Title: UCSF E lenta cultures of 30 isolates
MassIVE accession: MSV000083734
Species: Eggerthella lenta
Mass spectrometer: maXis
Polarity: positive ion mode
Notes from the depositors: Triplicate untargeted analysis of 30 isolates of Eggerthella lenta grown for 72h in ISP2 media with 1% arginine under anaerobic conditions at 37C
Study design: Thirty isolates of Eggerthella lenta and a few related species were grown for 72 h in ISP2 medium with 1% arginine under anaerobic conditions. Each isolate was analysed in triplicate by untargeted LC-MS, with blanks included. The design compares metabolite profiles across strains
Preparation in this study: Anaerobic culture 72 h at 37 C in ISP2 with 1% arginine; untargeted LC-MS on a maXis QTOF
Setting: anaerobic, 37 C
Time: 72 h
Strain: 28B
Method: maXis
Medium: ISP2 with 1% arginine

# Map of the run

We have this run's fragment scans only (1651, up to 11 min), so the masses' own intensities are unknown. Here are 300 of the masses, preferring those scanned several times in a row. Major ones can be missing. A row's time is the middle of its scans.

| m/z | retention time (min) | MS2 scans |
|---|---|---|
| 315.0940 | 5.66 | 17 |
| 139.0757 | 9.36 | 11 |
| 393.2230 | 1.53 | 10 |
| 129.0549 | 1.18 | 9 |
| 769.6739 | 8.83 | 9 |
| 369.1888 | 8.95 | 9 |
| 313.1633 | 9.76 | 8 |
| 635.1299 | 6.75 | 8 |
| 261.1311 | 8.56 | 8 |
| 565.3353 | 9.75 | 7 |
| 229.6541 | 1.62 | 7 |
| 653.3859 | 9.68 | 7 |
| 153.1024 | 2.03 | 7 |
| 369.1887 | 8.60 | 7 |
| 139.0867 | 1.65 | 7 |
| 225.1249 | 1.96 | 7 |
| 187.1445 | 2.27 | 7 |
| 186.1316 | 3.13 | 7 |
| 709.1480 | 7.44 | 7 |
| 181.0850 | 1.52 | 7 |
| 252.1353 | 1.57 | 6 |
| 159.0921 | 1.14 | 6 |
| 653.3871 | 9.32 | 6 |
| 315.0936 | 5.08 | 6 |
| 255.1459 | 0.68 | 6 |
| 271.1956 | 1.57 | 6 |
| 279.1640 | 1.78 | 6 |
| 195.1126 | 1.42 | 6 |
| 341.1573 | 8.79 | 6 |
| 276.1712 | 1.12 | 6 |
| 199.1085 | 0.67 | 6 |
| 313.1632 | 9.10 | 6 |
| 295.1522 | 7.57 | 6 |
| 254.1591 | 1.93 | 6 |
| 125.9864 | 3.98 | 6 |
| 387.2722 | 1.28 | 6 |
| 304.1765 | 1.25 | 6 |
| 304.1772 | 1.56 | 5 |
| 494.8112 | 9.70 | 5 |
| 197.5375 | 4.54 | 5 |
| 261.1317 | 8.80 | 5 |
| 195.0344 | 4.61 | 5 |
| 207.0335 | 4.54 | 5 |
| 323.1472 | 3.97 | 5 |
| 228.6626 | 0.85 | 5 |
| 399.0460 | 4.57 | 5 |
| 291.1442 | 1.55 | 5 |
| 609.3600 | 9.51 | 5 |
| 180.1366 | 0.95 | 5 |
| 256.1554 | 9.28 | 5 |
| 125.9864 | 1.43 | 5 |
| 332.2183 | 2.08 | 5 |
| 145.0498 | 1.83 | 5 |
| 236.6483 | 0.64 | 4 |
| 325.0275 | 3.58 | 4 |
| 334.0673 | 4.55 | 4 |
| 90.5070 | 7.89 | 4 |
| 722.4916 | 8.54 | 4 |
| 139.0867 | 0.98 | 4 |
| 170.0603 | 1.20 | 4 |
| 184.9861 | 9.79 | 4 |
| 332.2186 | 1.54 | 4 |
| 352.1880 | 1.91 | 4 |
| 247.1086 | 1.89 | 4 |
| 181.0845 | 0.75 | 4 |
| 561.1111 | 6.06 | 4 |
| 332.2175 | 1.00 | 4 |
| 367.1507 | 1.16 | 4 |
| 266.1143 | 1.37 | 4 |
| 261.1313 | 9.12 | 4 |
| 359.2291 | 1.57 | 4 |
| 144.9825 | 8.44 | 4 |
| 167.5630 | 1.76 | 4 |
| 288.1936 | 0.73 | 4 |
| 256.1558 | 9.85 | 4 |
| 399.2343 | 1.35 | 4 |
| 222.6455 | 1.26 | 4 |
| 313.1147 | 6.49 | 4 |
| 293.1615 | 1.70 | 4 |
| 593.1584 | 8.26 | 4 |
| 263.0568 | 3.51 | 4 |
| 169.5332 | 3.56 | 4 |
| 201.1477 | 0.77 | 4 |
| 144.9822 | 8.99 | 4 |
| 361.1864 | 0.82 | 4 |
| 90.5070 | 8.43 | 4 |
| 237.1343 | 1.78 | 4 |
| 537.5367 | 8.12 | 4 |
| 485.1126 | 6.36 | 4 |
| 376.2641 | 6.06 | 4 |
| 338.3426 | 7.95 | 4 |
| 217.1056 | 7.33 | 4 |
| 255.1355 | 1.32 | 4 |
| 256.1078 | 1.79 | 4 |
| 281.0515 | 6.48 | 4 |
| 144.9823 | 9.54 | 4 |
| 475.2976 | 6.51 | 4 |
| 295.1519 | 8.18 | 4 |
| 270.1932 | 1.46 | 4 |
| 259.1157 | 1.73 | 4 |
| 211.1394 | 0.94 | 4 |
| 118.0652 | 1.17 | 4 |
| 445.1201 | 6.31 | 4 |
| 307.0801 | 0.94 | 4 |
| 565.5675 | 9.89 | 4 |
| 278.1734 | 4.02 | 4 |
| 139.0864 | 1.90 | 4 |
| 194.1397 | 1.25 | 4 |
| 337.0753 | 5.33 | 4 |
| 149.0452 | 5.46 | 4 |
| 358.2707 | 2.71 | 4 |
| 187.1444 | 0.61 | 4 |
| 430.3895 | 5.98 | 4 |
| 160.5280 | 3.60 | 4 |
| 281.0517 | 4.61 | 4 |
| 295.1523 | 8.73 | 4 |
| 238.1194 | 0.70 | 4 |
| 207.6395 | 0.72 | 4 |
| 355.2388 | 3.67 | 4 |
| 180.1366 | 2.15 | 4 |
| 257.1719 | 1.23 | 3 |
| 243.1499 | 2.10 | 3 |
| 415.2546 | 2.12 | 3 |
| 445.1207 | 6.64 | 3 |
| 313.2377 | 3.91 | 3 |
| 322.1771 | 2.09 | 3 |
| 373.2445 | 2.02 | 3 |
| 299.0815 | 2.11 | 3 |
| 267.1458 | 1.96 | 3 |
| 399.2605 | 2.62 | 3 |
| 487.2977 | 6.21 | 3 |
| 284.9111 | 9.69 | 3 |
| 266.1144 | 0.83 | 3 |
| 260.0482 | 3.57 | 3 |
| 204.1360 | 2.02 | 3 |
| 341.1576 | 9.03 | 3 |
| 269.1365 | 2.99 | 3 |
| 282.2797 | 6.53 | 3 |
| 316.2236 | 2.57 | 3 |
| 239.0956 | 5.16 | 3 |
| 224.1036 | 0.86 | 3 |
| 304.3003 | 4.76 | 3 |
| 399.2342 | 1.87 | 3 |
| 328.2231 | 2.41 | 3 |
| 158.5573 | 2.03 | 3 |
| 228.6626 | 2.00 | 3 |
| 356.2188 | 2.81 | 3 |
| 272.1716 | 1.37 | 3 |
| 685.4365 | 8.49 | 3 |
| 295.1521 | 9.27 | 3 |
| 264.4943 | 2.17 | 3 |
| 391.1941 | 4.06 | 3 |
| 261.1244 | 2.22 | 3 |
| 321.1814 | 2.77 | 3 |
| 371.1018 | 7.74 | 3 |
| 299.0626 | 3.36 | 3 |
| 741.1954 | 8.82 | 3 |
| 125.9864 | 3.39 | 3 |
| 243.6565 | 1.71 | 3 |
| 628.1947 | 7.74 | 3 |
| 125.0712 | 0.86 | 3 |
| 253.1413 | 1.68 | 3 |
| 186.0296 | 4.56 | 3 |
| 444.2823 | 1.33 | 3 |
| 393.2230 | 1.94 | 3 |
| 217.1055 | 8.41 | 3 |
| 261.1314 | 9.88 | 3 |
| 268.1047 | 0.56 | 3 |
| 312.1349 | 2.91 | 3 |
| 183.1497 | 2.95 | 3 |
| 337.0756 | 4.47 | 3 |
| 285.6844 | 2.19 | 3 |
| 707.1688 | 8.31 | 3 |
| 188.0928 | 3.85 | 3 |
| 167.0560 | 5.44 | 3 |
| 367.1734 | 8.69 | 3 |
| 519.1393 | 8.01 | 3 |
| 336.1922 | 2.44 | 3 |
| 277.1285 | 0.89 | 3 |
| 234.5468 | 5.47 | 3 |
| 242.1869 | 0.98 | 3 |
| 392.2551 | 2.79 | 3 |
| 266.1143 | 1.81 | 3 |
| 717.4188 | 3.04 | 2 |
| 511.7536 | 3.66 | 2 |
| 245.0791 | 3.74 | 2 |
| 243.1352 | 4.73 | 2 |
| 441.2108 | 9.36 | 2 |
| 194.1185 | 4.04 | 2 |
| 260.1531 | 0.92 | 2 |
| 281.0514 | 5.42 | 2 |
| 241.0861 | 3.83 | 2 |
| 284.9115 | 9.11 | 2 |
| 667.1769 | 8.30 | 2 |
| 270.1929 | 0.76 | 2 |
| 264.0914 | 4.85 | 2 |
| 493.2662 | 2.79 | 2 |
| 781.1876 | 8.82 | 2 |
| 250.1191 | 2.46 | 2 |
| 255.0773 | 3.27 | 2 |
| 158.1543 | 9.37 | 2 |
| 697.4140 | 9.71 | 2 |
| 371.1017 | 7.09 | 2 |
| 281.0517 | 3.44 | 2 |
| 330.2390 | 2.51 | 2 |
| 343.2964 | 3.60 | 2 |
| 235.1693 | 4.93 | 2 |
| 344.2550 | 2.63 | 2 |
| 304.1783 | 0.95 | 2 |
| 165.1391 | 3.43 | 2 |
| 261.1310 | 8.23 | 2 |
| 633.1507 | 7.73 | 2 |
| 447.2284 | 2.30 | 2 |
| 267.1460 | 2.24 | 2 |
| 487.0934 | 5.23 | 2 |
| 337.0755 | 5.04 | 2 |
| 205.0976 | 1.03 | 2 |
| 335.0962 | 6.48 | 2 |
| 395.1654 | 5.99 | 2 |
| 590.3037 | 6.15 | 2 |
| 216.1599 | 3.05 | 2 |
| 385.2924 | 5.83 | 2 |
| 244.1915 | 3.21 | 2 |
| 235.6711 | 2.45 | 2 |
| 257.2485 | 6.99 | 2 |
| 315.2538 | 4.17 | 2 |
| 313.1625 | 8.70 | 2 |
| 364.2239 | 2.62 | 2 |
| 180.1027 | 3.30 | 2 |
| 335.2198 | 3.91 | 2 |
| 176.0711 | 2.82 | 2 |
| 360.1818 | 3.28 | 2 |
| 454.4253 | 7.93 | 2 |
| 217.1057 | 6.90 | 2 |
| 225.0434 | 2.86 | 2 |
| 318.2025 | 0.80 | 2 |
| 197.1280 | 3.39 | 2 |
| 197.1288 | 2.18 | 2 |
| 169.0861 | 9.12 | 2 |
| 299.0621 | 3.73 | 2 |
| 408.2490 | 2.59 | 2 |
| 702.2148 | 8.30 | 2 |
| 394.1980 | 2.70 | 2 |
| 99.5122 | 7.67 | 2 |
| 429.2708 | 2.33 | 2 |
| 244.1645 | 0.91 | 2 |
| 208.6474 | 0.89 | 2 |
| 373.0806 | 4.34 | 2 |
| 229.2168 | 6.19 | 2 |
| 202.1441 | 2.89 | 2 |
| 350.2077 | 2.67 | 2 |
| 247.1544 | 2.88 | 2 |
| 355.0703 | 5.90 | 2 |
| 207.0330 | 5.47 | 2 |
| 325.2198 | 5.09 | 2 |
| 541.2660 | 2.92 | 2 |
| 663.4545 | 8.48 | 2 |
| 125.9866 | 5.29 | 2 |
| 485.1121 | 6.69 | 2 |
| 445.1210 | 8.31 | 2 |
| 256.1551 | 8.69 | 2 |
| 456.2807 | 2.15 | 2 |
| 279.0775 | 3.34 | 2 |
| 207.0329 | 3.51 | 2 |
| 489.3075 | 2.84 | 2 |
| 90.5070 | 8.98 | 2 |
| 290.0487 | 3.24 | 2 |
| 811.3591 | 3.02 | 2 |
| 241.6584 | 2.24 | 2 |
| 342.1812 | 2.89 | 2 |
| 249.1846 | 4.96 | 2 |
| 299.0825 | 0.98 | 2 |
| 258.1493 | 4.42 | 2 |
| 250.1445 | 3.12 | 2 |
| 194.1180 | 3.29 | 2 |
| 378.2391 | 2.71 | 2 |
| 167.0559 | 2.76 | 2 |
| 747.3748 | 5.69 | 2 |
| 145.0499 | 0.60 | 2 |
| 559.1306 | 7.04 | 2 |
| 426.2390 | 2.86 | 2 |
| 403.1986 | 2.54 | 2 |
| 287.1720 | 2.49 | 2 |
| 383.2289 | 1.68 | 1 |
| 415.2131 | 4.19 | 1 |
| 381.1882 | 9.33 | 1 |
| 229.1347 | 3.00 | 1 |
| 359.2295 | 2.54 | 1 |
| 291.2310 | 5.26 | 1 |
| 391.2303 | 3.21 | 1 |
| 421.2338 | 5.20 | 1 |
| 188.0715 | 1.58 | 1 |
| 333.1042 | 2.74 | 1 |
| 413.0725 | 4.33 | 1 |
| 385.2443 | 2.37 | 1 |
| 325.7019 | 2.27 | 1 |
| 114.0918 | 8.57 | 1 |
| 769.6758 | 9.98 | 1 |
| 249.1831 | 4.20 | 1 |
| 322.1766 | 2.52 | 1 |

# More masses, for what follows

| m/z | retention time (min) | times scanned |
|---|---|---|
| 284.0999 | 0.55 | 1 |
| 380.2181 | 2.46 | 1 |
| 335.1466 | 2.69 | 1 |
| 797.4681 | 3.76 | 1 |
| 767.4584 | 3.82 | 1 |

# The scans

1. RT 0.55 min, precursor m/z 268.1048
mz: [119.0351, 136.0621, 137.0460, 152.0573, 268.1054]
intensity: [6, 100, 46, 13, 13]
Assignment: [M+H]+ of C10H13N5O4, probably Adenosine, Nc1ncnc2c1ncn2C1OC(CO)C(O)C1O. Estimated probability 0.79. Likely class: Purine nucleosides.
Chance of each structure for C10H13N5O4 [M+H]+: Adenosine, Nc1ncnc2c1ncn2C1OC(CO)C(O)C1O, p=79% | not listed, p=21%

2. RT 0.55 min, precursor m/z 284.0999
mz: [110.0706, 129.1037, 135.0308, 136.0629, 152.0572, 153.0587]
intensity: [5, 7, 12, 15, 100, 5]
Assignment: Tentatively Guanosine, Nc1nc2c(ncn2C2OC(CO)C(O)C2O)c(=O)[nH]1 or a related isomer (C10H13N5O5, [M+H]+). Estimated probability 0.50. Likely class: Purine nucleosides.

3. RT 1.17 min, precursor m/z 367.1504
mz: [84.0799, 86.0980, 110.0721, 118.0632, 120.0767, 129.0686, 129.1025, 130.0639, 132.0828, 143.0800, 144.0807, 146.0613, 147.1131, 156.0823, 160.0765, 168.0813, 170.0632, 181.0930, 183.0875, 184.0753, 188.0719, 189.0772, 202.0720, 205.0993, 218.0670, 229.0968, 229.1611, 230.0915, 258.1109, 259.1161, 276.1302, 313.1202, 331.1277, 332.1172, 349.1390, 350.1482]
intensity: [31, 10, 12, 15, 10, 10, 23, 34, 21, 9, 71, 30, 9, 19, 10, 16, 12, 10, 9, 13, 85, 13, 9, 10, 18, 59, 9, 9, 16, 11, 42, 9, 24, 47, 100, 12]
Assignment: [M+H]+ of C17H22N2O7; probably 1-beta-D-Glucopyranosyl-L-tryptophan, NC(Cc1cn(C2OC(CO)C(O)C(O)C2O)c2ccccc12)C(=O)O or a near isomer. Estimated probability 0.73.
Chance of each structure for C17H22N2O7 [M+H]+: 1-beta-D-Glucopyranosyl-L-tryptophan, NC(Cc1cn(C2OC(CO)C(O)C(O)C2O)c2ccccc12)C(=O)O, p=19% | Tryptophan 2-C-mannoside, NC(Cc1c(C2OC(CO)C(O)C(O)C2O)[nH]c2ccccc12)C(=O)O, p=11% | not listed, p=70%

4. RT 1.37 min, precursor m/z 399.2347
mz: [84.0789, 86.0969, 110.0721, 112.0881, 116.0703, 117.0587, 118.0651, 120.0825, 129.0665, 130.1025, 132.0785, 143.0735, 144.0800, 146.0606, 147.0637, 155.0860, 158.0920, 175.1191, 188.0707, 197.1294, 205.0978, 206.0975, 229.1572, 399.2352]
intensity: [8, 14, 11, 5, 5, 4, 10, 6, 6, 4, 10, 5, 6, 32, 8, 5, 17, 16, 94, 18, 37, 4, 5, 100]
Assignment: Fragment formulas: 205.0978 C11H13N2O2+, 188.0707 C11H10NO2+. Tentatively Pyroglutamylisoleucylarginine, CCC(C)C(NC(=O)C1CCC(=O)N1)C(=O)NC(CCCN=C(N)N)C(=O)O or a related isomer (C17H30N6O5, [M+H]+). Estimated probability 0.66.

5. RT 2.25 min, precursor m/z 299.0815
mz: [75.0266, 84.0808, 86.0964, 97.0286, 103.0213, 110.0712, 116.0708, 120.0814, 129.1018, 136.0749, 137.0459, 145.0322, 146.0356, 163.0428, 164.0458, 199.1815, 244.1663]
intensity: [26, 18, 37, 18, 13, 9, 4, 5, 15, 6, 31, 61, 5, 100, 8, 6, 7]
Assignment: [M+H]+ of C11H14N4O4S. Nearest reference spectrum 5'-Methylthioinosine, CSCC1OC(n2cnc3c(=O)nc[nH]c32)C(O)C1O; the fit is partial, so an isomer is as likely. Compound class: Nucleosides, nucleotides, and analogues / 5-deoxyribonucleosides.

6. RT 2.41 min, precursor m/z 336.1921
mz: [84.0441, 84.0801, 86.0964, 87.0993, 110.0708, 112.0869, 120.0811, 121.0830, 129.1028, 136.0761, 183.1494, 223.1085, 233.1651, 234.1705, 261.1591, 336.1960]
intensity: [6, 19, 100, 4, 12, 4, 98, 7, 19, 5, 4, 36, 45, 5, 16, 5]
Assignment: Fragments: 233.1651 C14H21N2O+, 120.0811 C8H10N+, 86.0964 C5H12N+. Tentatively Leu-Phe-Gly, CC(C)CC(N)C(=O)NC(Cc1ccccc1)C(=O)NCC(=O)O or a related isomer (C17H25N3O4, [M+H]+). Estimated probability 0.52. Likely class: Polypeptides.
Chance of each structure for C17H25N3O4 [M+H]+: Leu-Phe-Gly, CC(C)CC(N)C(=O)NC(Cc1ccccc1)C(=O)NCC(=O)O, p=38% | Ile-Phe-Gly, CCC(C)C(N)C(=O)NC(Cc1ccccc1)C(=O)NCC(=O)O, p=7% | not listed, p=55%

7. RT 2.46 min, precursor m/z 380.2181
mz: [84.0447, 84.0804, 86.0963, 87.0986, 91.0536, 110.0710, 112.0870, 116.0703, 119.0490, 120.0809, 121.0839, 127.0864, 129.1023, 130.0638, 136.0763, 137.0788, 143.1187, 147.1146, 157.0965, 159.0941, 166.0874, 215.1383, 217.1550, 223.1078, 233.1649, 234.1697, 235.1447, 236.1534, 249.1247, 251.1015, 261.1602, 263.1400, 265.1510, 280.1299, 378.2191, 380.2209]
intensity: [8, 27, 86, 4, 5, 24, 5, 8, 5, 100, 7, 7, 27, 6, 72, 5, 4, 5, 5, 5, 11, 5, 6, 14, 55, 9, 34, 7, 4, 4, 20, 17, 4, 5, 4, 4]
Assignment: Tentatively Leu-Phe-Thr, CC(C)CC(N)C(=O)NC(Cc1ccccc1)C(=O)NC(C(=O)O)C(C)O or a related isomer (C19H29N3O5, [M+H]+). Estimated probability 0.52.
Chance of each structure for C19H29N3O5 [M+H]+: Leu-Phe-Thr, CC(C)CC(N)C(=O)NC(Cc1ccccc1)C(=O)NC(C(=O)O)C(C)O, p=10% | not listed, p=90%

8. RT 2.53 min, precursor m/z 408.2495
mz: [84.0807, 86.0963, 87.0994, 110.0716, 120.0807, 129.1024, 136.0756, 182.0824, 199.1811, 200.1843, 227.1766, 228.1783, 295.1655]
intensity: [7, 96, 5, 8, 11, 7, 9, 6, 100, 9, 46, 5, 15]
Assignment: [M+H]+ of C21H33N3O5; probably Leu-Leu-Tyr, CC(C)CC(N)C(=O)NC(CC(C)C)C(=O)NC(Cc1ccc(O)cc1)C(=O)O or a near isomer. Estimated probability 0.89. Likely class: Polypeptides.
Chance of each structure for C21H33N3O5 [M+H]+: Leu-Leu-Tyr, CC(C)CC(N)C(=O)NC(CC(C)C)C(=O)NC(Cc1ccc(O)cc1)C(=O)O, p=7% | Leu-Ile-Tyr, CCC(C)C(NC(=O)C(N)CC(C)C)C(=O)NC(Cc1ccc(O)cc1)C(=O)O, p=5% | Ile-Leu-Tyr, CCC(C)C(N)C(=O)NC(CC(C)C)C(=O)NC(Cc1ccc(O)cc1)C(=O)O, p=3% | not listed, p=85%

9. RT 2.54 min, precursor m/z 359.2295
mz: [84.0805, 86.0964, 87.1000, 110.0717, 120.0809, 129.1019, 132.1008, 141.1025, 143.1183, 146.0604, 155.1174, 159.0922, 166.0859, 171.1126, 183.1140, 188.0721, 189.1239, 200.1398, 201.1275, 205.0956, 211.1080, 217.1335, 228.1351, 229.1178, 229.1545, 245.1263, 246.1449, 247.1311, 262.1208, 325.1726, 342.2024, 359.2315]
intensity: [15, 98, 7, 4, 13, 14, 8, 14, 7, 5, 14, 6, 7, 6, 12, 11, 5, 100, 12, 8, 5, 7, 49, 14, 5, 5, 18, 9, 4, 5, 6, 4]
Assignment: Assigned ions: 228.1351 C10H18N3O3+, 200.1398 C9H18N3O2+, 86.0964 C5H12N+. Tentatively Leu-Asn-Ile, CCC(C)C(NC(=O)C(CC(N)=O)NC(=O)C(N)CC(C)C)C(=O)O or a related isomer (C16H30N4O5, [M+H]+). Estimated probability 0.51.

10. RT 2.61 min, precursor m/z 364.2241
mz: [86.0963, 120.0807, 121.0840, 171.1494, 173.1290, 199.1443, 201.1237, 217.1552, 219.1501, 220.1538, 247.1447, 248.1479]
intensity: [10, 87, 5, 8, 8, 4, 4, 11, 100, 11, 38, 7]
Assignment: Fragment formulas: 247.1447 C14H19N2O2+, 219.1501 C13H19N2O+, 120.0807 C8H10N+. Tentatively Val-Phe-Val, CC(C)C(N)C(=O)NC(Cc1ccccc1)C(=O)NC(C(=O)O)C(C)C or a related isomer (C19H29N3O4, [M+H]+). Estimated probability 0.52. Likely class: Polypeptides.

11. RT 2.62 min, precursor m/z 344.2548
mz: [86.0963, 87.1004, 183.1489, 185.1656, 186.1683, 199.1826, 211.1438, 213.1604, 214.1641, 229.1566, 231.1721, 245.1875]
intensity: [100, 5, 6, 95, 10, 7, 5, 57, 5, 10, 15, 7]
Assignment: Fragment formulas: 213.1604 C11H21N2O2+, 185.1656 C10H21N2O+, 86.0963 C5H12N+. Tentatively Val-Leu-Ile, CCC(C)C(NC(=O)C(CC(C)C)NC(=O)C(N)C(C)C)C(=O)O or a related isomer (C17H33N3O4, [M+H]+). Estimated probability 0.51. Likely class: Polypeptides.

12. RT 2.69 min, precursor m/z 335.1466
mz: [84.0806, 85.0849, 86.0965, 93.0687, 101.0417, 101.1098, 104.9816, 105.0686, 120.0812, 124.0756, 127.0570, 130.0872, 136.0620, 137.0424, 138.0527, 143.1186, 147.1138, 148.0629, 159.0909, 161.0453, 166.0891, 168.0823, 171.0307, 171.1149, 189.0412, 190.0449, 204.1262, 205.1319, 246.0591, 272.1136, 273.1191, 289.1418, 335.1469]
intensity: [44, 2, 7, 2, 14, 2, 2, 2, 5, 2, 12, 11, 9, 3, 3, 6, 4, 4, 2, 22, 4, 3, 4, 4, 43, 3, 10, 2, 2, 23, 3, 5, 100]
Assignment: [M+H]+ of C14H26N2O3S2; best candidate, uncertain: Lipoyllysine, NC(CCCCNC(=O)CCCCC1CCSS1)C(=O)O. Estimated probability 0.57. Likely class: Dithiolanes.
Chance of each structure for C14H26N2O3S2 [M+H]+: Lipoyllysine, NC(CCCCNC(=O)CCCCC1CCSS1)C(=O)O, p=57% | not listed, p=43%

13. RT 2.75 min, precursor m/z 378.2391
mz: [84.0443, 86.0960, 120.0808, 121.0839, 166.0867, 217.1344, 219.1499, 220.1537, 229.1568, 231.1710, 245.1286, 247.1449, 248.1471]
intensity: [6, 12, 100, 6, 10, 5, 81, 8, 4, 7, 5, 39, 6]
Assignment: Assigned product ions: 247.1449 C14H19N2O2+, 219.1499 C13H19N2O+, 120.0808 C8H10N+, 86.0960 C5H12N+. Tentatively Phe-Leu-Val, CC(C)CC(NC(=O)C(N)Cc1ccccc1)C(=O)NC(C(=O)O)C(C)C or a related isomer (C20H31N3O4, [M+H]+). Estimated probability 0.52.

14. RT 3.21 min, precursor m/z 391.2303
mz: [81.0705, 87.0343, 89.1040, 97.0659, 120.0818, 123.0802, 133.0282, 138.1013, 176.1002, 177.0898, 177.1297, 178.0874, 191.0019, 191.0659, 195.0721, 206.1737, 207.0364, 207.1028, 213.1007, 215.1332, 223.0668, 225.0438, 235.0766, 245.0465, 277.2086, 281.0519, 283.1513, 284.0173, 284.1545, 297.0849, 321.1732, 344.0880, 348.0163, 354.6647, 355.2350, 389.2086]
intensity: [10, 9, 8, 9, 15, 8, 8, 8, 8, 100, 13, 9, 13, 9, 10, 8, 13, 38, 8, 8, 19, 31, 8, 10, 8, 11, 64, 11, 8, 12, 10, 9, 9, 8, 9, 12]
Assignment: [M+H]+ of C15H30N6O6, probably Hexa(methoxymethyl)melamine, COCN(COC)c1nc(N(COC)COC)nc(N(COC)COC)n1. Estimated probability 0.83. Likely class: Organonitrogen compounds.
Chance of each structure for C15H30N6O6 [M+H]+: Hexa(methoxymethyl)melamine, COCN(COC)c1nc(N(COC)COC)nc(N(COC)COC)n1, p=83% | not listed, p=17%

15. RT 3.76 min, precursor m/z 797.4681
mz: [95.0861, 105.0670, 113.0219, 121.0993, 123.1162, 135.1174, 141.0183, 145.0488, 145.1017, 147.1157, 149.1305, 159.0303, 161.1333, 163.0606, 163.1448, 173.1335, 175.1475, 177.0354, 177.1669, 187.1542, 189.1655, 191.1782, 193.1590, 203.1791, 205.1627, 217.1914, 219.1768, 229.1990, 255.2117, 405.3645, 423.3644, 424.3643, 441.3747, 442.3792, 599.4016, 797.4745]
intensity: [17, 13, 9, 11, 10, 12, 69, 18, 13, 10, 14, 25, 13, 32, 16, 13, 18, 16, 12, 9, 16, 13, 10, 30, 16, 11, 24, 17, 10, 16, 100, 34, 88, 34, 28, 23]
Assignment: Assigned product ions: 441.3747 C30H49O2+, 423.3644 C30H47O+, 141.0183 C6H5O4+. Tentatively Soyasaponin III, CC1(C)CC(O)C2(C)CCC3(C)C(=CCC4C5(C)CCC(OC6OC(C(=O)O)C(O)C(O)C6OC6OC(CO)C(O)C(O)C6O)C(C)(CO)C5CCC43C)C2C1 or a related isomer (C42H68O14, [M+H]+). Estimated probability 0.64.

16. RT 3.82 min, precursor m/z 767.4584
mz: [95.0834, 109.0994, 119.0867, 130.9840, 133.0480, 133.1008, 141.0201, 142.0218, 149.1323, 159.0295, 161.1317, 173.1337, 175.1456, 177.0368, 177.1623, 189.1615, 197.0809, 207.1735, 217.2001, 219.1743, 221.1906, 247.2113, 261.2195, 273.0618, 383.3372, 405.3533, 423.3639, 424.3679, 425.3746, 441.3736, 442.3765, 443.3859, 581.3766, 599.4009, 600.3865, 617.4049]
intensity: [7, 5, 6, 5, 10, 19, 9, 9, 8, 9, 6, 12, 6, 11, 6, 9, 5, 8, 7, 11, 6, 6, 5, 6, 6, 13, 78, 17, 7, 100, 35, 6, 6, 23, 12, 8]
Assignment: [M+H]+ of C41H66O13; probably Soyasaponin IV, CC1(C)CC(O)C2(C)CCC3(C)C(=CCC4C5(C)CCC(OC6OC(C(=O)O)C(O)C(O)C6OC6OCC(O)C(O)C6O)C(C)(CO)C5CCC43C)C2C1 or a near isomer. Estimated probability 0.80.
Chance of each structure for C41H66O13 [M+H]+: Soyasaponin IV, CC1(C)CC(O)C2(C)CCC3(C)C(=CCC4C5(C)CCC(OC6OC(C(=O)O)C(O)C(O)C6OC6OCC(O)C(O)C6O)C(C)(CO)C5CCC43C)C2C1, p=17% | CC1(C)CC(O)C2(C)CCC3(C)C(=CCC4C5(C)CCC(OC6OC(C(=O)O)C(O)C(O)C6OC6OC(CO)C(O)C6O)C(C)(CO)C5CCC43C)C2C1, p=3% | not listed, p=80%

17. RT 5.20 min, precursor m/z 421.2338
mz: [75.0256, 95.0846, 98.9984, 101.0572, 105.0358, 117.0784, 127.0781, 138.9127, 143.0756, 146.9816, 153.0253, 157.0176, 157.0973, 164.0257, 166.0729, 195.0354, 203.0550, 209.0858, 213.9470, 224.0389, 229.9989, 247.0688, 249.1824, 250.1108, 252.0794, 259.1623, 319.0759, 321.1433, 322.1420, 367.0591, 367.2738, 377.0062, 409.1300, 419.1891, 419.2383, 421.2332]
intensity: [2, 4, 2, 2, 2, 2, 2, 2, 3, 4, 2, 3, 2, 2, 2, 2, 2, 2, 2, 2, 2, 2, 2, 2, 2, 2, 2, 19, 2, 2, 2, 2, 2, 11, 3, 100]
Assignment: Assigned product ions: 321.1433 C12H27NaO6P+, 146.9816 C2H5NaO4P+. [M+Na]+ of C18H39O7P; best candidate, uncertain: Tri(butoxyethyl)phosphate, CCCCOCCOP(=O)(OCCOCCCC)OCCOCCCC.

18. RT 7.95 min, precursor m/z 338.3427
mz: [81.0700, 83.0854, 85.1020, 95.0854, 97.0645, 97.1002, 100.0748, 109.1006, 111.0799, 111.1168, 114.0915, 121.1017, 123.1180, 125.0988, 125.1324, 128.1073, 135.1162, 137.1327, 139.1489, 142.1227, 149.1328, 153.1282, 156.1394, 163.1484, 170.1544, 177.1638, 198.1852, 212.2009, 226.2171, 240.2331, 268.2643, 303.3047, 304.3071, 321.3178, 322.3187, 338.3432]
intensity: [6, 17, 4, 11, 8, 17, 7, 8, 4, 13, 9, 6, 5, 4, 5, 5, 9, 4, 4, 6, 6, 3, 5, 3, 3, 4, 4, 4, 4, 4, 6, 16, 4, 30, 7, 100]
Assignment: FA 22:1 amide, C22H43NO, [M+H]+ (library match). Double-bond position and branching are not determined. Class: fatty acid amide.

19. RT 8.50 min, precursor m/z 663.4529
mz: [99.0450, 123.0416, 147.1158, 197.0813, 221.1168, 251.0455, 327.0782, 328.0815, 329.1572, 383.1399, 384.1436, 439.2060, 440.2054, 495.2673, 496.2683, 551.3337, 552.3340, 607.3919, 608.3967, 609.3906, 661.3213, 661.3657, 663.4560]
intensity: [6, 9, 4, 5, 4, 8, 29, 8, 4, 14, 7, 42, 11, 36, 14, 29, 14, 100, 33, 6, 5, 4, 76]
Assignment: Fragment formulas: 607.3919 C38H56O4P+, 495.2673 C30H40O4P+, 439.2060 C26H32O4P+, 327.0782 C18H16O4P+. Formula C42H63O4P, ion [M+H]+. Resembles Tris(2,4-di-tert-butylphenyl)phosphate (CC(C)(C)c1ccc(OP(=O)(Oc2ccc(C(C)(C)C)cc2C(C)(C)C)Oc2ccc(C(C)(C)C)cc2C(C)(C)C)c(C(C)(C)C)c1) but not peak for peak; possibly an isomer.

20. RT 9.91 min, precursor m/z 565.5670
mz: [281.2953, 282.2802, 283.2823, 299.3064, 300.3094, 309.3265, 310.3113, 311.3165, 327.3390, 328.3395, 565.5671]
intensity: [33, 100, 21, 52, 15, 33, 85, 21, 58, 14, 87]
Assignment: [M+H]+ of C36H72N2O2; probably N-[2-(hexadecanoylamino)ethyl]octadecanamide, CCCCCCCCCCCCCCCCCC(=O)NCCNC(=O)CCCCCCCCCCCCCCC or a near isomer. Estimated probability 0.72.

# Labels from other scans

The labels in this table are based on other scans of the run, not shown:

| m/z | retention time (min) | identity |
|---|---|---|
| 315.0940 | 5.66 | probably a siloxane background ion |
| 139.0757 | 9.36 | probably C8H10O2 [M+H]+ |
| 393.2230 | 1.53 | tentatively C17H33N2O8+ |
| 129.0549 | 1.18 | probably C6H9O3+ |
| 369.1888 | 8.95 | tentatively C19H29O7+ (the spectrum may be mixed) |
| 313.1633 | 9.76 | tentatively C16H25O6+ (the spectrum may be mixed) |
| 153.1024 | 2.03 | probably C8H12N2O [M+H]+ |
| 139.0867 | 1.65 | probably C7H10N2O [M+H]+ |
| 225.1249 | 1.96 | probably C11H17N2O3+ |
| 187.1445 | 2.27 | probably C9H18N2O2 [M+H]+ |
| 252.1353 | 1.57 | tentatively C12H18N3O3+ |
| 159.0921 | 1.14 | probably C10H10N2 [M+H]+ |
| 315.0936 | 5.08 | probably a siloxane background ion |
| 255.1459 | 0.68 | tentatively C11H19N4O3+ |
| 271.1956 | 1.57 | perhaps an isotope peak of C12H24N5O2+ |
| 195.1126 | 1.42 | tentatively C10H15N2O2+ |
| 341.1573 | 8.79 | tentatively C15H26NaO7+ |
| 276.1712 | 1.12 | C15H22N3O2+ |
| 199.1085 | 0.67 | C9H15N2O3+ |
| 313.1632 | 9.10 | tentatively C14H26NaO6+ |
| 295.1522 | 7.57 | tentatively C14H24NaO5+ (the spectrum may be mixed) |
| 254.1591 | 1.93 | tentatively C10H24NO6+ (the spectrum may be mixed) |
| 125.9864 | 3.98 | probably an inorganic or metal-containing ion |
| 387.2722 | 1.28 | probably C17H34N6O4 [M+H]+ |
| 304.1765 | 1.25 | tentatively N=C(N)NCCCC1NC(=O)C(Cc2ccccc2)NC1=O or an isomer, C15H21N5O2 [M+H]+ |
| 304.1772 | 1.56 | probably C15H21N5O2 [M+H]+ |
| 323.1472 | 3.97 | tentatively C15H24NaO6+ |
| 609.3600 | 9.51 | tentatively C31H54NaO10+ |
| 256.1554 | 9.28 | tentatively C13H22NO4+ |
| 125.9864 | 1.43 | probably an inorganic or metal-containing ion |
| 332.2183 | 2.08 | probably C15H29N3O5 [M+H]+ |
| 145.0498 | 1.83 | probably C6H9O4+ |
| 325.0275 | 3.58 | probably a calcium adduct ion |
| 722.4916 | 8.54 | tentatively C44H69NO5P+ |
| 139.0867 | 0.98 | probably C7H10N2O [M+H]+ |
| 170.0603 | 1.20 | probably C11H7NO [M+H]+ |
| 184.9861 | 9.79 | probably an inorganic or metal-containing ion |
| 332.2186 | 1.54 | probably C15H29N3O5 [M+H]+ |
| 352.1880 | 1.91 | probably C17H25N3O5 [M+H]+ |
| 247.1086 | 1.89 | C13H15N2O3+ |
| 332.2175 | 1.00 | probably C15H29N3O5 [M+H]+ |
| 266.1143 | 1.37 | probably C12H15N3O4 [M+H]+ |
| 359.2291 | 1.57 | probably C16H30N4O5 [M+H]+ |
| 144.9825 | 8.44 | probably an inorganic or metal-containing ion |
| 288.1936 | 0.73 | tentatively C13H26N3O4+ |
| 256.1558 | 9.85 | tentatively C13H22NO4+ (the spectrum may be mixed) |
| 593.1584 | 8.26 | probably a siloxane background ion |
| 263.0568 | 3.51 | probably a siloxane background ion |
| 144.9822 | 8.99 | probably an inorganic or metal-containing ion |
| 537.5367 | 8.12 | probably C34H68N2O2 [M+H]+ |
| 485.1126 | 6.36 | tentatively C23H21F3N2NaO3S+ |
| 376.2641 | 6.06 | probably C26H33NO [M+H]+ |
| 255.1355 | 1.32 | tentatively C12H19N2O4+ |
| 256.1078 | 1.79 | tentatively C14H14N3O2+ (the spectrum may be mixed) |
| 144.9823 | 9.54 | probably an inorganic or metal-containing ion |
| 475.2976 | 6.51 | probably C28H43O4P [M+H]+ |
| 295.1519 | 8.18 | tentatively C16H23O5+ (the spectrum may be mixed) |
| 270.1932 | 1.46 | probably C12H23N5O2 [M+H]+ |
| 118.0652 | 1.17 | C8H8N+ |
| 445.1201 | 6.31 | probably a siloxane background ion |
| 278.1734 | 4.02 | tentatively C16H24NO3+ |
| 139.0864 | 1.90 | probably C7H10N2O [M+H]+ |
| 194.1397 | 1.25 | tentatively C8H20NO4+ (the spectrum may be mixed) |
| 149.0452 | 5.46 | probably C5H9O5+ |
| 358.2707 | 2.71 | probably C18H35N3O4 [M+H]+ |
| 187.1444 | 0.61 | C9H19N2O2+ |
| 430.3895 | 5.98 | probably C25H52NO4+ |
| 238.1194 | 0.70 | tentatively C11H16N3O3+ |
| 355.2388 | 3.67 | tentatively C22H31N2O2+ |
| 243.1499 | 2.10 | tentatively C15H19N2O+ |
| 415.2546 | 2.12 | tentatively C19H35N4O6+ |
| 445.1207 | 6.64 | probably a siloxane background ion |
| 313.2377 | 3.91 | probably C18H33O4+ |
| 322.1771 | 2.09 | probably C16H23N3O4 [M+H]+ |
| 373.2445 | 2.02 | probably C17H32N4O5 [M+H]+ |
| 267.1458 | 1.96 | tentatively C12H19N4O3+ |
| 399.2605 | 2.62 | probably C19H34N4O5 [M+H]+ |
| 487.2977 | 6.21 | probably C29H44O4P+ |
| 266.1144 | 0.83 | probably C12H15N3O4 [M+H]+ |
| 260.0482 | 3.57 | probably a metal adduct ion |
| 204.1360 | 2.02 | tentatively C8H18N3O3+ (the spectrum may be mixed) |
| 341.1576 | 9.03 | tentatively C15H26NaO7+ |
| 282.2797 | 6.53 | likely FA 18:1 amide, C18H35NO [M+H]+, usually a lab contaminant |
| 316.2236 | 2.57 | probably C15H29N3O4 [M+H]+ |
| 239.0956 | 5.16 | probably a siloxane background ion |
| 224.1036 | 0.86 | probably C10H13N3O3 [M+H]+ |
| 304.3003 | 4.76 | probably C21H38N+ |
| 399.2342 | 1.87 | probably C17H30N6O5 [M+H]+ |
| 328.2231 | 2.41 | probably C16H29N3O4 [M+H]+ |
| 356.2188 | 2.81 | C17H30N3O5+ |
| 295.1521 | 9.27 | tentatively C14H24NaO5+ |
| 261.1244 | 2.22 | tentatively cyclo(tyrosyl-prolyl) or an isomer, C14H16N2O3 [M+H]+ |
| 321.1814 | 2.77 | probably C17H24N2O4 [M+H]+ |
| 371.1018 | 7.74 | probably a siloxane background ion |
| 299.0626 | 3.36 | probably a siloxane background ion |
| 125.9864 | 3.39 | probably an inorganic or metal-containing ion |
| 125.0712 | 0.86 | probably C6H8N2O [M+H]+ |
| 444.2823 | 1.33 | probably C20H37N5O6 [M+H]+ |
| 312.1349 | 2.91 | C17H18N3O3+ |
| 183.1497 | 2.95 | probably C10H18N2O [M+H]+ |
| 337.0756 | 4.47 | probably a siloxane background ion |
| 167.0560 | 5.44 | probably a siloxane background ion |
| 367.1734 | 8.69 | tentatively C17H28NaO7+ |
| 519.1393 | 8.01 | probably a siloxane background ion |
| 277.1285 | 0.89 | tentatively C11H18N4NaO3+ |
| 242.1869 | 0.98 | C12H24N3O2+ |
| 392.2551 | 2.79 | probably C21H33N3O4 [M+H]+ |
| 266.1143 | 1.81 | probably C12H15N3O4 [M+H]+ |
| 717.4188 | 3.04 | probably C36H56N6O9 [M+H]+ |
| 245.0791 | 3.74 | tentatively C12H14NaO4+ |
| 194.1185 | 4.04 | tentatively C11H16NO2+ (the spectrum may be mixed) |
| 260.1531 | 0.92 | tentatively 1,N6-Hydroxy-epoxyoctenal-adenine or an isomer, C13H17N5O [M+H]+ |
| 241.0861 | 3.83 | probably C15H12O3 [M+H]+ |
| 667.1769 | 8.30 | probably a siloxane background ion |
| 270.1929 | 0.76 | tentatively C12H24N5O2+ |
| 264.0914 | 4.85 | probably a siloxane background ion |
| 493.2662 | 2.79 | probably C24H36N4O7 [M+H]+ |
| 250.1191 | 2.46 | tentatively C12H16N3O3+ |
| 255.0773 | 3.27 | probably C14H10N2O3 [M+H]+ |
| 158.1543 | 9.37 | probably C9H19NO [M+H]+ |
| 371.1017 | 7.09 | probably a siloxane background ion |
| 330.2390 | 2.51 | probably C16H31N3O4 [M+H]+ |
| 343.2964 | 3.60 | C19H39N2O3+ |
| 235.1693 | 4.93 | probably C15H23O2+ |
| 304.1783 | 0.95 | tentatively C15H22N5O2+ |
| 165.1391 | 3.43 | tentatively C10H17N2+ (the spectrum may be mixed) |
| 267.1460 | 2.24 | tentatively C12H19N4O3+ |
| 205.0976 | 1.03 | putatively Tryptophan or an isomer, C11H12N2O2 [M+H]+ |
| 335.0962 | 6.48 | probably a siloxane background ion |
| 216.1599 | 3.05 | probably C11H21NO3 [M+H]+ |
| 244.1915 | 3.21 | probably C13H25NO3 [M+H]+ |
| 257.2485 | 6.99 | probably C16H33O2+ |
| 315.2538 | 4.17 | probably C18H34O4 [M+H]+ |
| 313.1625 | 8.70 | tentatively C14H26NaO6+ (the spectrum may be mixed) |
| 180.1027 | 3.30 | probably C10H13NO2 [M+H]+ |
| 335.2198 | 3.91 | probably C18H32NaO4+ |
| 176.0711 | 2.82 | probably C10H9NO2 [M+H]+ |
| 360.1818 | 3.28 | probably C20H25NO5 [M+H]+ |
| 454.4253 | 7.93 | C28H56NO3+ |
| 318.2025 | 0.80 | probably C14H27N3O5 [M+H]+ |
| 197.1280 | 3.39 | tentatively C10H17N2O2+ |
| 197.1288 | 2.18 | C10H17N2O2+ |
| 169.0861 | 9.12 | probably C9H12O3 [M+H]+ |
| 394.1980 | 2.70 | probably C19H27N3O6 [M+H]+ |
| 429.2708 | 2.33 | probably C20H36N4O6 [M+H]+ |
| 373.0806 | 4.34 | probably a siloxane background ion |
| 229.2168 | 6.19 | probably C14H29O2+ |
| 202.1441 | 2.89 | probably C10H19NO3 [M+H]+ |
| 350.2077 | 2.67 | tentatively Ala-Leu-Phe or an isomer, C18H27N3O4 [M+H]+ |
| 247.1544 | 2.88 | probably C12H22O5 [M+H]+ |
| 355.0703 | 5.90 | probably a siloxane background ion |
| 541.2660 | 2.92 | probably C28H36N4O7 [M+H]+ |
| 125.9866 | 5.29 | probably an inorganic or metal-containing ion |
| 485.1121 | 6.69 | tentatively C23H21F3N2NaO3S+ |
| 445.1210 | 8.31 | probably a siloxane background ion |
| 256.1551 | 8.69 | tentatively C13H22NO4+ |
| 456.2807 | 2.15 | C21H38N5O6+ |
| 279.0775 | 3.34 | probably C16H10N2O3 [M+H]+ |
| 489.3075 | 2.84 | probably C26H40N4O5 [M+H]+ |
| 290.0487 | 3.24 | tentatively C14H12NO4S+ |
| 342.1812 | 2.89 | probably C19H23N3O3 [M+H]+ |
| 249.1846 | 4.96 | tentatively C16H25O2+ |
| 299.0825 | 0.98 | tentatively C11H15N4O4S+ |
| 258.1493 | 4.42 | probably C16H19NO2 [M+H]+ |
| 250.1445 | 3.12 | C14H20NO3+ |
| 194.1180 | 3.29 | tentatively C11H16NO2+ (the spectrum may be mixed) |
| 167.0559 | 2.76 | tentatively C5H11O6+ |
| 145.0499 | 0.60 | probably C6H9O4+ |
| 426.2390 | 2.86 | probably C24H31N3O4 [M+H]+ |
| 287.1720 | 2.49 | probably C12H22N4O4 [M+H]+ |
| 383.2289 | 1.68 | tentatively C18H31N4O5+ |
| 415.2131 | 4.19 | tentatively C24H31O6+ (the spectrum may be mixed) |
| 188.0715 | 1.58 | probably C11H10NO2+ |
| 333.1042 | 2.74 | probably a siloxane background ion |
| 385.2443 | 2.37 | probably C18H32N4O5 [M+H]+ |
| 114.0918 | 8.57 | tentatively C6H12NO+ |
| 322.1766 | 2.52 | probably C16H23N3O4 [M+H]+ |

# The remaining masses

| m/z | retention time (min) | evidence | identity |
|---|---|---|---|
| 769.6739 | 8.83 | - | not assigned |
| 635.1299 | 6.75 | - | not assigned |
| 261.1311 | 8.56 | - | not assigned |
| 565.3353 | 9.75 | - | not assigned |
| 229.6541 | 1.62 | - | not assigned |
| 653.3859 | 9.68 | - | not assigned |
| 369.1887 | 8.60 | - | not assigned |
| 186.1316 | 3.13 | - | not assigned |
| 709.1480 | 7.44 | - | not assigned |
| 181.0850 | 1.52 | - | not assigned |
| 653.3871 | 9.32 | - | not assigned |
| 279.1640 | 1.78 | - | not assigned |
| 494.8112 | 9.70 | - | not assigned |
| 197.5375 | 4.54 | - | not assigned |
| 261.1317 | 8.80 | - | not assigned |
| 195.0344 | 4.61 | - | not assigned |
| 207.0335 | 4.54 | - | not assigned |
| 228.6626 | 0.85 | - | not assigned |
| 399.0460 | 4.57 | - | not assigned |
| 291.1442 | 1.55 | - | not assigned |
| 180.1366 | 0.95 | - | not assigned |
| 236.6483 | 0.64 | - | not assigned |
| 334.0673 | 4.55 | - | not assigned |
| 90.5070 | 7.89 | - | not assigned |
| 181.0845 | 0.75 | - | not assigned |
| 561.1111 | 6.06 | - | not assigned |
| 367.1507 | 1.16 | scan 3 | likely 1-beta-D-Glucopyranosyl-L-tryptophan or an isomer, C17H22N2O7 [M+H]+ |
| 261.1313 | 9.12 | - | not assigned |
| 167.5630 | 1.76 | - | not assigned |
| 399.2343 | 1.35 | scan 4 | tentatively Pyroglutamylisoleucylarginine or an isomer, C17H30N6O5 [M+H]+ |
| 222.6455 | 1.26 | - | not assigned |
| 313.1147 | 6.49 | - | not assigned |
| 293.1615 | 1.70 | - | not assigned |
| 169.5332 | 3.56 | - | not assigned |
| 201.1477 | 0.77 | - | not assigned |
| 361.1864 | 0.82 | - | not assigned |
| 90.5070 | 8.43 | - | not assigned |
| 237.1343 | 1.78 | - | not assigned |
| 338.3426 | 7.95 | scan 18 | putatively FA 22:1 amide, C22H43NO [M+H]+, usually a lab contaminant |
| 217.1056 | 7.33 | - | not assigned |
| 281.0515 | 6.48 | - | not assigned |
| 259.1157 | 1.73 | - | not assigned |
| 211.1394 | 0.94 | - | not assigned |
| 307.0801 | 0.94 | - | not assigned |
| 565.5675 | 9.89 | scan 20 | likely N-[2-(hexadecanoylamino)ethyl]octadecanamide or an isomer, C36H72N2O2 [M+H]+, usually a lab contaminant |
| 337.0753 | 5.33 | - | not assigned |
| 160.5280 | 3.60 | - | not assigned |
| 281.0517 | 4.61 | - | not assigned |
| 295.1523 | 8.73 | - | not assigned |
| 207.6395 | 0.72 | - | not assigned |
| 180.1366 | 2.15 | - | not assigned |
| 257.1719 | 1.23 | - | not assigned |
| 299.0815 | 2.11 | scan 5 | tentatively 5'-Methylthioinosine or an isomer, C11H14N4O4S [M+H]+ |
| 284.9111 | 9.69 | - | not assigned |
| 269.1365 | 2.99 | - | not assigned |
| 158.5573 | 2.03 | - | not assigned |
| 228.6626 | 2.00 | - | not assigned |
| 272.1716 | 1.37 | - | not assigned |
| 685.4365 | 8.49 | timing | probably [M+Na]+ of the molecule that gives 663.4545 (tentatively Tris(2,4-di-tert-butylphenyl)phosphate or an isomer), usually a lab contaminant |
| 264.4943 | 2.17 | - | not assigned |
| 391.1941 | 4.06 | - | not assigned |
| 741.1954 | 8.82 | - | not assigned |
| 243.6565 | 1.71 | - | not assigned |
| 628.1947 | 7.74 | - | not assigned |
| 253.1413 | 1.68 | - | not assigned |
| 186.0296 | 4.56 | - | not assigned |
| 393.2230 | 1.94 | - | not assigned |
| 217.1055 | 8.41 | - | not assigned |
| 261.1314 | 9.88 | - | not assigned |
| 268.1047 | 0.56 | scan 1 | likely Adenosine, C10H13N5O4 [M+H]+ |
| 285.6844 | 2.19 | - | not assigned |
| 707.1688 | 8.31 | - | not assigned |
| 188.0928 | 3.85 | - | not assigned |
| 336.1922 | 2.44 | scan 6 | tentatively Leu-Phe-Gly or an isomer, C17H25N3O4 [M+H]+ |
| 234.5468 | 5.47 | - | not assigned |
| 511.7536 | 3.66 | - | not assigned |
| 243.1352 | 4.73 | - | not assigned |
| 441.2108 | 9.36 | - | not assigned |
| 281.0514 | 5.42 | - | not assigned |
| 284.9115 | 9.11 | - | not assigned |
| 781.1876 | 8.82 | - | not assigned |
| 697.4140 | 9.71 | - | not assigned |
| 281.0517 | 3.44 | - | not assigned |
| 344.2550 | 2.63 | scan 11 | tentatively Val-Leu-Ile or an isomer, C17H33N3O4 [M+H]+ |
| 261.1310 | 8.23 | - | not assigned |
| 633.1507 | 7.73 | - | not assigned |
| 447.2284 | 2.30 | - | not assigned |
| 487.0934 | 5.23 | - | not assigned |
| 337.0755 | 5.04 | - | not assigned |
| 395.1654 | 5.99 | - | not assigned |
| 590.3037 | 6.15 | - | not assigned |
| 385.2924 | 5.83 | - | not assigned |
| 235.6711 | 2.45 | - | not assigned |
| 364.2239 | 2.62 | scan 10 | tentatively Val-Phe-Val or an isomer, C19H29N3O4 [M+H]+ |
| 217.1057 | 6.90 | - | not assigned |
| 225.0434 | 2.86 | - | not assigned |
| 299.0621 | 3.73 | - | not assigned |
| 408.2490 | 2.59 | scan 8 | likely Leu-Leu-Tyr or an isomer, C21H33N3O5 [M+H]+ |
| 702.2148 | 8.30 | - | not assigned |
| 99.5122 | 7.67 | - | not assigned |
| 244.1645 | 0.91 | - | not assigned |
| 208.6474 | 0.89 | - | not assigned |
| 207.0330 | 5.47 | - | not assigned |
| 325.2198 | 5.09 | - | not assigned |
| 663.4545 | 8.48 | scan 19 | tentatively Tris(2,4-di-tert-butylphenyl)phosphate or an isomer, C42H63O4P [M+H]+, usually a lab contaminant |
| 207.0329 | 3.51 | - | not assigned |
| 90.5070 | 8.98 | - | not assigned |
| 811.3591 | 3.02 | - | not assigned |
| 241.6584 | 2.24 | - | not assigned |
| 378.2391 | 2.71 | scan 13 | tentatively Phe-Leu-Val or an isomer, C20H31N3O4 [M+H]+ |
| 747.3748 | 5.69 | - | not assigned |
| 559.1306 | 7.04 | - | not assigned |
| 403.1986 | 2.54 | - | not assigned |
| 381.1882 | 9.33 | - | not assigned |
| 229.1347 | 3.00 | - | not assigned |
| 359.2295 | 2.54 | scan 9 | tentatively Leu-Asn-Ile or an isomer, C16H30N4O5 [M+H]+ |
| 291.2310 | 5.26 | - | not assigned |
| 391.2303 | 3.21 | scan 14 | likely Hexa(methoxymethyl)melamine, C15H30N6O6 [M+H]+, usually a lab contaminant |
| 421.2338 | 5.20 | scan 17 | tentatively Tri(butoxyethyl)phosphate, C18H39O7P [M+Na]+, usually a lab contaminant |
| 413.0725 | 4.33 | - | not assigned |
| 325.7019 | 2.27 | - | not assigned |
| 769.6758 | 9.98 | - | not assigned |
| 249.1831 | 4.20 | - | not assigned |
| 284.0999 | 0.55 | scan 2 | tentatively Guanosine or an isomer, C10H13N5O5 [M+H]+ |
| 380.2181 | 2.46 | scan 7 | tentatively Leu-Phe-Thr or an isomer, C19H29N3O5 [M+H]+ |
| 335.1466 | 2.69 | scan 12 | tentatively Lipoyllysine, C14H26N2O3S2 [M+H]+ |
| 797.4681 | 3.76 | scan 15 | tentatively Soyasaponin III or an isomer, C42H68O14 [M+H]+ |
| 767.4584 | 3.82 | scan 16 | likely Soyasaponin IV or an isomer, C41H66O13 [M+H]+ |

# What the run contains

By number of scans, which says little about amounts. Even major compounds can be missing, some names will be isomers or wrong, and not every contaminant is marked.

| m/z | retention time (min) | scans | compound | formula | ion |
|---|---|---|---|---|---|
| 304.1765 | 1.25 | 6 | tentatively N=C(N)NCCCC1NC(=O)C(Cc2ccccc2)NC1=O or an isomer | C15H21N5O2 | [M+H]+ |
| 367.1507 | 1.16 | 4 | likely 1-beta-D-Glucopyranosyl-L-tryptophan or an isomer | C17H22N2O7 | [M+H]+ |
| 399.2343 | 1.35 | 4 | tentatively Pyroglutamylisoleucylarginine or an isomer | C17H30N6O5 | [M+H]+ |
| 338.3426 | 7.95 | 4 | putatively FA 22:1 amide, usually a lab contaminant | C22H43NO | [M+H]+ |
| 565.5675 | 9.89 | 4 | likely N-[2-(hexadecanoylamino)ethyl]octadecanamide or an isomer, usually a lab contaminant | C36H72N2O2 | [M+H]+ |
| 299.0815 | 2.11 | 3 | tentatively 5'-Methylthioinosine or an isomer | C11H14N4O4S | [M+H]+ |
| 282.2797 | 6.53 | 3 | likely FA 18:1 amide, usually a lab contaminant | C18H35NO | [M+H]+ |
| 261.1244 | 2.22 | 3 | tentatively cyclo(tyrosyl-prolyl) or an isomer | C14H16N2O3 | [M+H]+ |
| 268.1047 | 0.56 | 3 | likely Adenosine | C10H13N5O4 | [M+H]+ |
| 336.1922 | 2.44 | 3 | tentatively Leu-Phe-Gly or an isomer | C17H25N3O4 | [M+H]+ |
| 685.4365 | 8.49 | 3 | tentatively Tris(2,4-di-tert-butylphenyl)phosphate or an isomer, usually a lab contaminant | C42H63O4P | probably [M+Na]+ |
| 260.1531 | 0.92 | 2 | tentatively 1,N6-Hydroxy-epoxyoctenal-adenine or an isomer | C13H17N5O | [M+H]+ |
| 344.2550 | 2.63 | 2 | tentatively Val-Leu-Ile or an isomer | C17H33N3O4 | [M+H]+ |
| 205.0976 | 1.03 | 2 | putatively Tryptophan or an isomer | C11H12N2O2 | [M+H]+ |
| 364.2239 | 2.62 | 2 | tentatively Val-Phe-Val or an isomer | C19H29N3O4 | [M+H]+ |
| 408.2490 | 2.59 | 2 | likely Leu-Leu-Tyr or an isomer | C21H33N3O5 | [M+H]+ |
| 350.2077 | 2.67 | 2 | tentatively Ala-Leu-Phe or an isomer | C18H27N3O4 | [M+H]+ |
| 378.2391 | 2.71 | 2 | tentatively Phe-Leu-Val or an isomer | C20H31N3O4 | [M+H]+ |
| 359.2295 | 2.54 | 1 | tentatively Leu-Asn-Ile or an isomer | C16H30N4O5 | [M+H]+ |
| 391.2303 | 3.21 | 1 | likely Hexa(methoxymethyl)melamine, usually a lab contaminant | C15H30N6O6 | [M+H]+ |
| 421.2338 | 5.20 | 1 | tentatively Tri(butoxyethyl)phosphate, usually a lab contaminant | C18H39O7P | [M+Na]+ |
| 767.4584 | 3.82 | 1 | likely Soyasaponin IV or an isomer | C41H66O13 | [M+H]+ |
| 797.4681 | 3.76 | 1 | tentatively Soyasaponin III or an isomer | C42H68O14 | [M+H]+ |
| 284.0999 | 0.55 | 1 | tentatively Guanosine or an isomer | C10H13N5O5 | [M+H]+ |
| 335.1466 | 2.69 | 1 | tentatively Lipoyllysine | C14H26N2O3S2 | [M+H]+ |
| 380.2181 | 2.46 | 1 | tentatively Leu-Phe-Thr or an isomer | C19H29N3O5 | [M+H]+ |